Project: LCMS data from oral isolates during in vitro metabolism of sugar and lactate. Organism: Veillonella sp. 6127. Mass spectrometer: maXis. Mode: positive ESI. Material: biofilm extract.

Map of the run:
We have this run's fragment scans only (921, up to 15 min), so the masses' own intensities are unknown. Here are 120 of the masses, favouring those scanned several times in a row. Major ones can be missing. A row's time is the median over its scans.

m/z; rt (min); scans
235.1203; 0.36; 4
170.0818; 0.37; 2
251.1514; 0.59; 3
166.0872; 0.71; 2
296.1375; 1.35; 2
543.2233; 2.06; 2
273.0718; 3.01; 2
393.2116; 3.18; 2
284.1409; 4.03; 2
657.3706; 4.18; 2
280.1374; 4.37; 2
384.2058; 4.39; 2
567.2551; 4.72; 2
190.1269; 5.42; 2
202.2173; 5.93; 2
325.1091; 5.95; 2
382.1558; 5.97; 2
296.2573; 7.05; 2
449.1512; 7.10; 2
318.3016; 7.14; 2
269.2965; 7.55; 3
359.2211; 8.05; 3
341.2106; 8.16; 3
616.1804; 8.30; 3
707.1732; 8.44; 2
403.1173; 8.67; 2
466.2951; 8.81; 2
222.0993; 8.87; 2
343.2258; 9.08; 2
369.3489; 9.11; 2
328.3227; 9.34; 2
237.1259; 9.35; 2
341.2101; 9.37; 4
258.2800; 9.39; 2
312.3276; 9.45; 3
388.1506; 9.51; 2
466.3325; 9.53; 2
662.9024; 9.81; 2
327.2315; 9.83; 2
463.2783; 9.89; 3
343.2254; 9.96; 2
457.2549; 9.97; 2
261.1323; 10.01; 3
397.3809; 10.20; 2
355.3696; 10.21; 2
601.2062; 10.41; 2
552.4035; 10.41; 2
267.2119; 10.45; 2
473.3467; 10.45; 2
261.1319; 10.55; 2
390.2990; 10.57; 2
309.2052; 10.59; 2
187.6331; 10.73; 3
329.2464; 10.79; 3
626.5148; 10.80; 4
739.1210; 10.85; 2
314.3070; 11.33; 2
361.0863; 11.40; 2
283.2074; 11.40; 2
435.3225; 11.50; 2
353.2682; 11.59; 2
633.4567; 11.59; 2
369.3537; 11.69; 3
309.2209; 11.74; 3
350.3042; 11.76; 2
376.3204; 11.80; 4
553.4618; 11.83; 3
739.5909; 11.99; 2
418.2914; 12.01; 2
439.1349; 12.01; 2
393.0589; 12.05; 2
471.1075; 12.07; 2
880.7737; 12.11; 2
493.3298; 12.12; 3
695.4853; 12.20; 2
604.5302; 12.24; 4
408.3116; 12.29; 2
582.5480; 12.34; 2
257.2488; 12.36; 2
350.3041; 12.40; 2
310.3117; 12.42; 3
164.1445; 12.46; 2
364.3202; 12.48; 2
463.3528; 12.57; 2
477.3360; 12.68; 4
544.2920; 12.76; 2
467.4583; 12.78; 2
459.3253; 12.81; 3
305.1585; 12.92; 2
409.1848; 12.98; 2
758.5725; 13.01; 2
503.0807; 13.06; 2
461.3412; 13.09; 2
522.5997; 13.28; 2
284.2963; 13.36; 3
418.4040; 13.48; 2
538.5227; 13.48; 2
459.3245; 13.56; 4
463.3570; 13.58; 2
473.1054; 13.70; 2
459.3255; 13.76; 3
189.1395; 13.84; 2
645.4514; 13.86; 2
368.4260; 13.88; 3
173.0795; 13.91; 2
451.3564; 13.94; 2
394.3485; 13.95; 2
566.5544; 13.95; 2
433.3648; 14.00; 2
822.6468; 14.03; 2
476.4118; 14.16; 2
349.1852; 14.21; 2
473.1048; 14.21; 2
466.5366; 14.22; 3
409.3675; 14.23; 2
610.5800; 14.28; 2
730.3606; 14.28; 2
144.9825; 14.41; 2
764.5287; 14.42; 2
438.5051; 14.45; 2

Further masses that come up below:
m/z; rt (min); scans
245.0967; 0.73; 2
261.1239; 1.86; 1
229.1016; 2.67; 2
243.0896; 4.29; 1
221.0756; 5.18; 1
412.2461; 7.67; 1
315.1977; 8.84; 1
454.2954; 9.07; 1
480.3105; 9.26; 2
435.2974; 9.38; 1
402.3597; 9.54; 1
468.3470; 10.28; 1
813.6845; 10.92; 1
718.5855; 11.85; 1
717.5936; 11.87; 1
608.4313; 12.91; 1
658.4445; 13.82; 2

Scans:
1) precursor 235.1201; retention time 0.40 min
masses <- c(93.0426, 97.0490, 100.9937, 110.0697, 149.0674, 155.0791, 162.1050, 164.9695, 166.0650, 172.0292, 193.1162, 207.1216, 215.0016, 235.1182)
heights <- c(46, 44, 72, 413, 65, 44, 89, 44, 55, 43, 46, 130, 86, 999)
Tentatively Cyclo(his-pro), O=C1C(Cc2cnc[nH]2)N=C(O)C2CCCN12 (C11H14N4O2, [M+H]+).

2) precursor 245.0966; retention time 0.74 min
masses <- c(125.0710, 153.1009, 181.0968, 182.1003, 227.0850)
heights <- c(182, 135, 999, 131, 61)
Tentatively Cyclo(L-Pro-OMet), C[S+]([O-])CCC1NC(=O)C2CCCN2C1=O or a related isomer (C10H16N2O3S, [M+H]+). Estimated probability 0.60.
Peak formulas, by exact mass: 125.0710 C6H9N2O+ (loss of C4H8O2S); 153.1009 C8H13N2O+ (loss of C2H4O2S); 181.0968 C9H13N2O2+ (loss of CH4OS); 227.0850 C10H15N2O2S+ (loss of H2O)

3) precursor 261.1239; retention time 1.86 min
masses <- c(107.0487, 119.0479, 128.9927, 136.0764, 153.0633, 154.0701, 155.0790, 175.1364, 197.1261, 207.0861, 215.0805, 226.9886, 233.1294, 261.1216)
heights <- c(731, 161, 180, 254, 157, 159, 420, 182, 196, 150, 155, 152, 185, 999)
Tentatively cyclo(tyrosyl-prolyl), O=C1NC(Cc2ccc(O)cc2)C(=O)N2CCCC12 or a related isomer (C14H16N2O3, [M+H]+).

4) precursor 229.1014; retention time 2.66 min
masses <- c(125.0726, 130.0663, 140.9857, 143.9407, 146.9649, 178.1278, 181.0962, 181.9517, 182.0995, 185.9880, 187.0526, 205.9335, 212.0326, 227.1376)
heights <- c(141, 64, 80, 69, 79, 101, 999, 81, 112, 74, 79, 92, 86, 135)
Tentatively cyclo(methionylpropyl), CSCCC1NC(=O)C2CCCN2C1=O or a related isomer (C10H16N2O2S, [M+H]+). This scan alone may not settle the call. Estimated probability 0.55.
Peak formulas, by exact mass: 130.0663 C9H8N+; 181.0962 C9H13N2O2+ (loss of CH4S); 187.0526 C7H11N2O2S+ (loss of C3H6)

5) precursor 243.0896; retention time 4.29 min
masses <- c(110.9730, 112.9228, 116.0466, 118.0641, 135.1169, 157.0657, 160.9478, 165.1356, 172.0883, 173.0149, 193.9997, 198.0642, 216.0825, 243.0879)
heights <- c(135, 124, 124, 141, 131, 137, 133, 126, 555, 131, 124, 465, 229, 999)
Tentatively lumichrome, Cc1cc2nc3[nH]c(=O)[nH]c(=O)c3nc2cc1C (C12H10N4O2, [M+H]+).

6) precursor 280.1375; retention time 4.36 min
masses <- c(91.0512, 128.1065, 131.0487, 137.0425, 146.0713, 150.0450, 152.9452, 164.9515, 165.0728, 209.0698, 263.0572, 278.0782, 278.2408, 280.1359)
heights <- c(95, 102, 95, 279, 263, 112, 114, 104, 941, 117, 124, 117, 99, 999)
Likely 2-Methyl-4'-(methylthio)-2-morpholinopropiophenone, CSc1ccc(C(=O)C(C)(C)N2CCOCC2)cc1 (C15H21NO2S, [M+H]+). Estimated probability 0.83.
Peak formulas, by exact mass: 128.1065 C7H14NO+ (loss of C8H8OS); 131.0487 C9H7O+ (loss of C6H15NOS); 137.0425 C8H9S+ (loss of C7H13NO2); 165.0728 C10H13S+ (loss of C5H9NO2); 280.1359 C15H22NO2S+ (precursor)
Structure candidates for C15H21NO2S [M+H]+, most likely first: 0.83 2-Methyl-4'-(methylthio)-2-morpholinopropiophenone, CSc1ccc(C(=O)C(C)(C)N2CCOCC2)cc1; 0.17 other

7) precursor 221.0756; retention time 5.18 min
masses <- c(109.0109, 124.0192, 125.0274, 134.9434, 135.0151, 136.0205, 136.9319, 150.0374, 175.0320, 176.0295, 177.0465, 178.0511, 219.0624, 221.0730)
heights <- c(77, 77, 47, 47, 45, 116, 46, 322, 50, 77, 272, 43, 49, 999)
Likely 2-(4-Morpholinyl)benzothiazole, c1ccc2sc(N3CCOCC3)nc2c1 (C11H12N2OS, [M+H]+). Estimated probability 0.80. Class: Benzothiazoles.
Peak formulas, by exact mass: 109.0109 C6H5S+ (loss of C5H8N2O); 136.0205 C7H6NS+ (loss of C4H7NO); 150.0374 C8H8NS+ (loss of C3H5NO); 175.0320 C9H7N2S+ (loss of C2H6O); 177.0465 C9H9N2S+ (loss of C2H4O); 221.0730 C11H13N2OS+ (precursor)
Structure candidates for C11H12N2OS [M+H]+, most likely first: 0.80 2-(4-Morpholinyl)benzothiazole, c1ccc2sc(N3CCOCC3)nc2c1; 0.03 4-(1,2-benzothiazol-3-yl)morpholine, c1ccc2c(N3CCOCC3)nsc2c1; 0.17 other

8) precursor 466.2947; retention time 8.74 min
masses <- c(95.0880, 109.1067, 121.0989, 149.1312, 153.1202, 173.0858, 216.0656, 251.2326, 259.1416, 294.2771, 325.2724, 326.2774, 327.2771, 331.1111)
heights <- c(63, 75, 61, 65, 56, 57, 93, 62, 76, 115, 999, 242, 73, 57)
[M+H]+ of LPE 17:1, C22H44NO7P (rule-based lipid annotation). Double-bond position and branching are not determined.
Peak formulas, by exact mass: 149.1312 C11H17+; 294.2771 C19H36NO+ (loss of C3H9O6P); 325.2724 C20H37O3+ (loss of C2H8NO4P)

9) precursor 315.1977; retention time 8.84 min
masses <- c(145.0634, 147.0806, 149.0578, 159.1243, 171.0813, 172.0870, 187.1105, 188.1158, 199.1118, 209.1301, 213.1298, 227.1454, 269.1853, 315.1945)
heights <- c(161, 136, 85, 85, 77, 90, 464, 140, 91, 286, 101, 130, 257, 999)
Tentatively CC(C)c1ccc2c(c1)C(=O)CC1C(C)(C(=O)O)CCCC21C or a related isomer (C20H26O3, [M+H]+).

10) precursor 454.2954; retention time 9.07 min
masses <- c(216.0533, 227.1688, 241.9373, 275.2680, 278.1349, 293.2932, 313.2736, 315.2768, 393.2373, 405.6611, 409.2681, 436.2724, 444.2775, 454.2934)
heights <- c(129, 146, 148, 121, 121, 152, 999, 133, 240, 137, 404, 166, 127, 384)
LPE 16:0, C21H44NO7P, [M+H]+; lysophosphatidylethanolamine by its class-specific fragments.
Peak formulas, by exact mass: 313.2736 C19H37O3+ (loss of C2H8NO4P); 393.2373 C19H38O6P+ (loss of C2H7NO); 409.2681 C20H42O6P+ (loss of CH3NO); 454.2934 C21H45NO7P+ (precursor)

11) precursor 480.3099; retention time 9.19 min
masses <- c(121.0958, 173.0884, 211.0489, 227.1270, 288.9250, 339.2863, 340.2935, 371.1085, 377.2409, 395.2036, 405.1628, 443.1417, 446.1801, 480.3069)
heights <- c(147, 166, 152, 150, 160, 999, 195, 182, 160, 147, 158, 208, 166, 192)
[M+H]+ of LPE 18:1, C23H46NO7P (rule-based lipid annotation). The chain is known only by its carbons and double bonds.
Peak formulas, by exact mass: 211.0489 C10H12O3P+; 227.1270 C12H19O4+; 339.2863 C21H39O3+ (loss of C2H8NO4P); 480.3069 C23H47NO7P+ (precursor)

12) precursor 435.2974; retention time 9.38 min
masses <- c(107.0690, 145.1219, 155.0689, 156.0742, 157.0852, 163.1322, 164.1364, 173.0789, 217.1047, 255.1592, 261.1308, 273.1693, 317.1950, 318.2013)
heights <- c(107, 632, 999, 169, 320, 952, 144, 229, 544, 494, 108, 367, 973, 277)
[M+H]+ of C22H42O8. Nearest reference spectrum Bis[2-(2-butoxyethoxy)ethyl] hexandioate, CCCCOCCOCCOC(=O)CCCCC(=O)OCCOCCOCCCC; the fit is partial, so an isomer is as likely.
Peak formulas, by exact mass: 107.0690 C4H11O3+; 145.1219 C8H17O2+; 155.0689 C8H11O3+; 157.0852 C8H13O3+; 163.1322 C8H19O3+; 173.0789 C8H13O4+; 217.1047 C10H17O5+; 261.1308 C12H21O6+ (loss of C10H22O2); 273.1693 C14H25O5+ (loss of C8H18O3); 317.1950 C16H29O6+ (loss of C6H14O2)

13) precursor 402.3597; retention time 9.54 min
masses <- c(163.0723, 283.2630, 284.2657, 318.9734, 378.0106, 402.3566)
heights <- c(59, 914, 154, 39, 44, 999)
Tentatively 2-hexadecanoyloxyethyl-bis(2-hydroxyethyl)-methylazanium, CCCCCCCCCCCCCCCC(=O)OCC[N+](C)(CCO)CCO or a related isomer (C23H48NO4, [M]+). This scan alone may not settle the call. Estimated probability 0.64.
Peak formulas, by exact mass: 283.2630 C18H35O2+ (loss of C5H13NO2); 402.3566 C23H48NO4+ (precursor)

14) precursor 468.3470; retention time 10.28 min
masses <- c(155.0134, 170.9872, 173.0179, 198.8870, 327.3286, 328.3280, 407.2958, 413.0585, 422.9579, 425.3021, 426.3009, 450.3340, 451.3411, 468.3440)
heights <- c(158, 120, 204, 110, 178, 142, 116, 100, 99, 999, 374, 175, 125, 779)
Likely the lipid LPE O-18:0 (C23H50NO6P, [M+H]+). This scan alone may not settle the call. Estimated probability 0.73.
Peak formulas, by exact mass: 327.3286 C21H43O2+ (loss of C2H8NO4P); 407.2958 C21H44O5P+ (loss of C2H7NO); 425.3021 C21H46O6P+ (loss of C2H5N); 426.3009 C20H45NO6P+ (loss of C3H6); 450.3340 C23H49NO5P+ (loss of H2O); 468.3440 C23H51NO6P+ (precursor)

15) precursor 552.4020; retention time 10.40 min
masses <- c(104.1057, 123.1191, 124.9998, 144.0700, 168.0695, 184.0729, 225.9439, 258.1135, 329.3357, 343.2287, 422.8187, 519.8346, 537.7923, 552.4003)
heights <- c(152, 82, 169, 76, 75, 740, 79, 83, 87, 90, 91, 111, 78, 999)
LPC 20:0, C28H58NO7P, [M+H]+; lysophosphatidylcholine by its class-specific fragments. The spectrum gives chain length, not branching or attachment site.
Peak formulas, by exact mass: 104.1057 C5H14NO+; 124.9998 C2H6O4P+; 184.0729 C5H15NO4P+; 552.4003 C28H59NO7P+ (precursor)

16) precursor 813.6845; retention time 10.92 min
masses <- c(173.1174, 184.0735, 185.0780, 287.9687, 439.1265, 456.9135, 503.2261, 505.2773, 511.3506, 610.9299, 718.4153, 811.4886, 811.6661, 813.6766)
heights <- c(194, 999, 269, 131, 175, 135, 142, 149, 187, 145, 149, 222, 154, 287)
Lipid: SM 42:2;O2 (C47H93N2O6P, [M+H]+). Sum composition; the individual chains are not resolved.
Peak formulas, by exact mass: 173.1174 C9H17O3+; 813.6766 C47H94N2O6P+ (precursor)

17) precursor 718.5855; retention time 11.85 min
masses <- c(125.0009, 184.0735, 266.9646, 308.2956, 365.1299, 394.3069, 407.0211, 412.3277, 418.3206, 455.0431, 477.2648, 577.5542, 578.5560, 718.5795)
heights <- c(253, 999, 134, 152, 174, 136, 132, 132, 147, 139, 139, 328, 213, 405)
A weak lead: PC O-32:1, C40H80NO7P, [M+H]+. This scan alone may not settle the call. Estimated probability 0.60.
Peak formulas, by exact mass: 125.0009 C2H6O4P+; 308.2956 C20H38NO+; 577.5542 C38H73O3+ (loss of C2H8NO4P); 718.5795 C40H81NO7P+ (precursor)

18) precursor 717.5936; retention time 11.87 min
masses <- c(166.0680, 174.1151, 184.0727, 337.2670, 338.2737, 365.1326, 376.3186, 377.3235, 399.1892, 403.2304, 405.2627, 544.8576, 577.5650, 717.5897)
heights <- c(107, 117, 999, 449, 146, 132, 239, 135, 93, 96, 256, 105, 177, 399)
Level 3: SM 35:1;O2 | C40H81N2O6P | [M+H]+. Sum composition; the individual chains are not resolved.
Peak formulas, by exact mass: 184.0727 C5H15NO4P+; 376.3186 C24H42NO2+; 577.5650 C37H73N2O2+ (loss of C3H9O4P); 717.5897 C40H82N2O6P+ (precursor)

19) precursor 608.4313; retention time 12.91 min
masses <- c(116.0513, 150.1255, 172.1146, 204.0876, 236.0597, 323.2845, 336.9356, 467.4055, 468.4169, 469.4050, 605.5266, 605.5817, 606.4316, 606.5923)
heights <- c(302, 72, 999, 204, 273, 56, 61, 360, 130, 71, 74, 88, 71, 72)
phosphatidylethanolamine; PE 26:0; C31H62NO8P; [M+H]+. Only the total of carbons and double bonds is known.
Peak formulas, by exact mass: 204.0876 C8H14NO5+; 467.4055 C29H55O4+ (loss of C2H8NO4P)

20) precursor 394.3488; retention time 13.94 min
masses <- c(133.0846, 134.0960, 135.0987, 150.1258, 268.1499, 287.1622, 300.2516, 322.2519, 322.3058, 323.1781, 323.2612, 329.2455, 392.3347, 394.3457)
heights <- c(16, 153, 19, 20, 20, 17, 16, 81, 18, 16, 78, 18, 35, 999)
Tentatively DODPA, CC(C)(C)CC(C)(C)c1ccc(Nc2ccc(C(C)(C)CC(C)(C)C)cc2)cc1 or a related isomer (C28H43N, [M+H]+). Estimated probability 0.57.
Peak formulas, by exact mass: 134.0960 C9H12N+; 150.1258 C10H16N+; 322.2519 C23H32N+ (loss of C5H12); 394.3457 C28H44N+ (precursor)
Structure candidates for C28H43N [M+H]+, most likely first: 0.43 DODPA, CC(C)(C)CC(C)(C)c1ccc(Nc2ccc(C(C)(C)CC(C)(C)C)cc2)cc1; 0.03 CCC(C)CC(C)(C)c1ccc(Nc2ccc(C(C)(C)CC(C)(C)C)cc2)cc1; 0.54 other

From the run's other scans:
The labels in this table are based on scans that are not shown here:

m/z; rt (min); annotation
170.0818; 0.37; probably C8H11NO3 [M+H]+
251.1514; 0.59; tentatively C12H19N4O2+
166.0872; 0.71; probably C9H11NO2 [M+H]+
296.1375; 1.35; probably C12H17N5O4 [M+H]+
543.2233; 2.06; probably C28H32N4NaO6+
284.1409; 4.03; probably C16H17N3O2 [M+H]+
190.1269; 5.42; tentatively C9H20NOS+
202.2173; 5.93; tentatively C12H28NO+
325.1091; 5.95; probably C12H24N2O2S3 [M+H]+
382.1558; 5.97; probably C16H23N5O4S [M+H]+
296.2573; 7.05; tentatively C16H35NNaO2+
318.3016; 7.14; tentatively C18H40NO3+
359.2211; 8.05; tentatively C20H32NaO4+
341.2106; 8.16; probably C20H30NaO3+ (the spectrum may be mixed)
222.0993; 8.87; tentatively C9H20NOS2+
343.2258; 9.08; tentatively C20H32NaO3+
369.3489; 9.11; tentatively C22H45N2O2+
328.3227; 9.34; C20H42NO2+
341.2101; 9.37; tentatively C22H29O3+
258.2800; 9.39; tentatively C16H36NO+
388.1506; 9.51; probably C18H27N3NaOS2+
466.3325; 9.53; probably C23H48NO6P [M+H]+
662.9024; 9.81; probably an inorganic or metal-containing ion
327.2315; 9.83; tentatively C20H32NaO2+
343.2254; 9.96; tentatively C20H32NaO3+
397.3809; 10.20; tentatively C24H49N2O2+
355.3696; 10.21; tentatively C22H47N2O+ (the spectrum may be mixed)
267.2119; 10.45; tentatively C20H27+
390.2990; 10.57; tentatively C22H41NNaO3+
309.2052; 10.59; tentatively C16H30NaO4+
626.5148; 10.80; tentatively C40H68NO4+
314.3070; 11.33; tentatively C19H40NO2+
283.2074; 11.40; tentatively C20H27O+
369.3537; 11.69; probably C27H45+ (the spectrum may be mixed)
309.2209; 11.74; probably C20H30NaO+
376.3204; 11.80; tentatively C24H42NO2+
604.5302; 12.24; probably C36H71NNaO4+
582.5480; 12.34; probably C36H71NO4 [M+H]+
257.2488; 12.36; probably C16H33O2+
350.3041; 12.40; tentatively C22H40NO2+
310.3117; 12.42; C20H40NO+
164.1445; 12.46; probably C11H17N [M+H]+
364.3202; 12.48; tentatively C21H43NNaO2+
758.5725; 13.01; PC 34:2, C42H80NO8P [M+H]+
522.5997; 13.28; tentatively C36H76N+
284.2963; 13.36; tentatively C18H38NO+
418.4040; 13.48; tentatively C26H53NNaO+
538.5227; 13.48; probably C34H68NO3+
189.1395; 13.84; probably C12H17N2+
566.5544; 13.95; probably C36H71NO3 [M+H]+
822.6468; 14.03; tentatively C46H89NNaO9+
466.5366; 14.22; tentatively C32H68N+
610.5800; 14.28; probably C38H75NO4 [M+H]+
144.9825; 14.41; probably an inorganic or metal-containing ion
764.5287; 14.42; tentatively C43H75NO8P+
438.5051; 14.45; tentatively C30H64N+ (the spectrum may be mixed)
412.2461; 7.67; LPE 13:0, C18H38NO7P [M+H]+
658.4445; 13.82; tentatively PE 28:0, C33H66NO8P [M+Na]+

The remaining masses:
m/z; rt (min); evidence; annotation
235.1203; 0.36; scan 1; tentatively Cyclo(his-pro), C11H14N4O2 [M+H]+
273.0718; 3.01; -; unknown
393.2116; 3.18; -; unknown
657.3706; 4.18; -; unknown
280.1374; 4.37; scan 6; likely 2-Methyl-4'-(methylthio)-2-morpholinopropiophenone, C15H21NO2S [M+H]+, usually a lab contaminant
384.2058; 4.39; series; likely an ethoxylated polymer, in a series 44.026 Da apart in neutral mass
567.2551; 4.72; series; likely an ethoxylated polymer, in a series 44.026 Da apart in neutral mass
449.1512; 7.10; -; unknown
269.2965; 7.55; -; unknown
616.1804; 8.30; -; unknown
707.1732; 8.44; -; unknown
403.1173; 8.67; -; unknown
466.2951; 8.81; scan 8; LPE 17:1, C22H44NO7P [M+H]+
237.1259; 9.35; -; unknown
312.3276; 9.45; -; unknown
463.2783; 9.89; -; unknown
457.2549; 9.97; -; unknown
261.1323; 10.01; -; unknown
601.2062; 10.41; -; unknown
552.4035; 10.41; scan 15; LPC 20:0, C28H58NO7P [M+H]+
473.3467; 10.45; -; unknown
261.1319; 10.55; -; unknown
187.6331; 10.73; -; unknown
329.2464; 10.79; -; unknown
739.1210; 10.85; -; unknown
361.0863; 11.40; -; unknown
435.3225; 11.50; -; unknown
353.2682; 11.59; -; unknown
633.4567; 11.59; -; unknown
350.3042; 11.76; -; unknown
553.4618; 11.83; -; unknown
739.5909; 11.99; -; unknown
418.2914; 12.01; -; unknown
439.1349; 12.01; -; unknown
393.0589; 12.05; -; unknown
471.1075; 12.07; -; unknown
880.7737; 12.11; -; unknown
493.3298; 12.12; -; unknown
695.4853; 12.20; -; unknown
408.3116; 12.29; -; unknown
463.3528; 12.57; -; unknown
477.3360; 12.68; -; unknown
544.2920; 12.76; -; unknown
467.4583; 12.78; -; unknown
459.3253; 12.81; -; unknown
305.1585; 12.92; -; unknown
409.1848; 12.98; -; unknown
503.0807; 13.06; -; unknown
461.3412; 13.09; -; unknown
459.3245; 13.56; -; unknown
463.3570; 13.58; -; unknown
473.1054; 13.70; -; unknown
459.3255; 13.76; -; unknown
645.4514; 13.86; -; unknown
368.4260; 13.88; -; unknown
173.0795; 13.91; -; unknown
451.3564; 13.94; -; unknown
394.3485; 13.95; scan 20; tentatively DODPA or an isomer, C28H43N [M+H]+, usually a lab contaminant
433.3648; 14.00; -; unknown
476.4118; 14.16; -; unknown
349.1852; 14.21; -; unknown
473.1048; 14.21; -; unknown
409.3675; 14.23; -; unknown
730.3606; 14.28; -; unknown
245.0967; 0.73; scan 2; tentatively Cyclo(L-Pro-OMet) or an isomer, C10H16N2O3S [M+H]+
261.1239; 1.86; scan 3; tentatively cyclo(tyrosyl-prolyl) or an isomer, C14H16N2O3 [M+H]+
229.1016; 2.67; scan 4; tentatively cyclo(methionylpropyl) or an isomer, C10H16N2O2S [M+H]+
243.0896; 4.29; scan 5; tentatively lumichrome, C12H10N4O2 [M+H]+
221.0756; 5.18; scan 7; likely 2-(4-Morpholinyl)benzothiazole, C11H12N2OS [M+H]+, usually a lab contaminant
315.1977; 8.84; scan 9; tentatively CC(C)c1ccc2c(c1)C(=O)CC1C(C)(C(=O)O)CCCC21C or an isomer, C20H26O3 [M+H]+
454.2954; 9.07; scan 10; LPE 16:0, C21H44NO7P [M+H]+
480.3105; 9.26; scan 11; LPE 18:1, C23H46NO7P [M+H]+
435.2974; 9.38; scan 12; tentatively Bis[2-(2-butoxyethoxy)ethyl] hexandioate or an isomer, C22H42O8 [M+H]+, usually a lab contaminant
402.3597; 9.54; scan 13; tentatively 2-hexadecanoyloxyethyl-bis(2-hydroxyethyl)-methylazanium or an isomer, C23H48NO4 [M]+, usually a lab contaminant
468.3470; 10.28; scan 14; likely LPE O-18:0, C23H50NO6P [M+H]+
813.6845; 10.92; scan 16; SM 42:2;O2, C47H93N2O6P [M+H]+
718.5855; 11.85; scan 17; tentatively PC O-32:1, C40H80NO7P [M+H]+
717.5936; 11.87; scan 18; SM 35:1;O2, C40H81N2O6P [M+H]+
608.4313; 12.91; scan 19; PE 26:0, C31H62NO8P [M+H]+

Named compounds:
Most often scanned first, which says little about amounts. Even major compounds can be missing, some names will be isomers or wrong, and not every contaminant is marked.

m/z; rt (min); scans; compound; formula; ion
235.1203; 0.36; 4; tentatively Cyclo(his-pro); C11H14N4O2; [M+H]+
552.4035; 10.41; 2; LPC 20:0; C28H58NO7P; [M+H]+
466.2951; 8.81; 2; LPE 17:1; C22H44NO7P; [M+H]+
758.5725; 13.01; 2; PC 34:2; C42H80NO8P; [M+H]+
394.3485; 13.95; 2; tentatively DODPA or an isomer, usually a lab contaminant; C28H43N; [M+H]+
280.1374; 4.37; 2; likely 2-Methyl-4'-(methylthio)-2-morpholinopropiophenone, usually a lab contaminant; C15H21NO2S; [M+H]+
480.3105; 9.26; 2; LPE 18:1; C23H46NO7P; [M+H]+
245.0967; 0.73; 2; tentatively Cyclo(L-Pro-OMet) or an isomer; C10H16N2O3S; [M+H]+
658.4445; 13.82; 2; tentatively PE 28:0; C33H66NO8P; [M+Na]+
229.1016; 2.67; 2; tentatively cyclo(methionylpropyl) or an isomer; C10H16N2O2S; [M+H]+
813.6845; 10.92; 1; SM 42:2;O2; C47H93N2O6P; [M+H]+
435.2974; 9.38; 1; tentatively Bis[2-(2-butoxyethoxy)ethyl] hexandioate or an isomer, usually a lab contaminant; C22H42O8; [M+H]+
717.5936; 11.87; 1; SM 35:1;O2; C40H81N2O6P; [M+H]+
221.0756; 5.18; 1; likely 2-(4-Morpholinyl)benzothiazole, usually a lab contaminant; C11H12N2OS; [M+H]+
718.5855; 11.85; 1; tentatively PC O-32:1; C40H80NO7P; [M+H]+
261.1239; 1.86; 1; tentatively cyclo(tyrosyl-prolyl) or an isomer; C14H16N2O3; [M+H]+
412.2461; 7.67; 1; LPE 13:0; C18H38NO7P; [M+H]+
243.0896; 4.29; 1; tentatively lumichrome; C12H10N4O2; [M+H]+
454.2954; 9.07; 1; LPE 16:0; C21H44NO7P; [M+H]+
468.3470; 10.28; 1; likely LPE O-18:0; C23H50NO6P; [M+H]+
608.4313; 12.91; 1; PE 26:0; C31H62NO8P; [M+H]+
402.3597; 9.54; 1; tentatively 2-hexadecanoyloxyethyl-bis(2-hydroxyethyl)-methylazanium or an isomer, usually a lab contaminant; C23H48NO4; [M]+
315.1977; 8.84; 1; tentatively CC(C)c1ccc2c(c1)C(=O)CC1C(C)(C(=O)O)CCCC21C or an isomer; C20H26O3; [M+H]+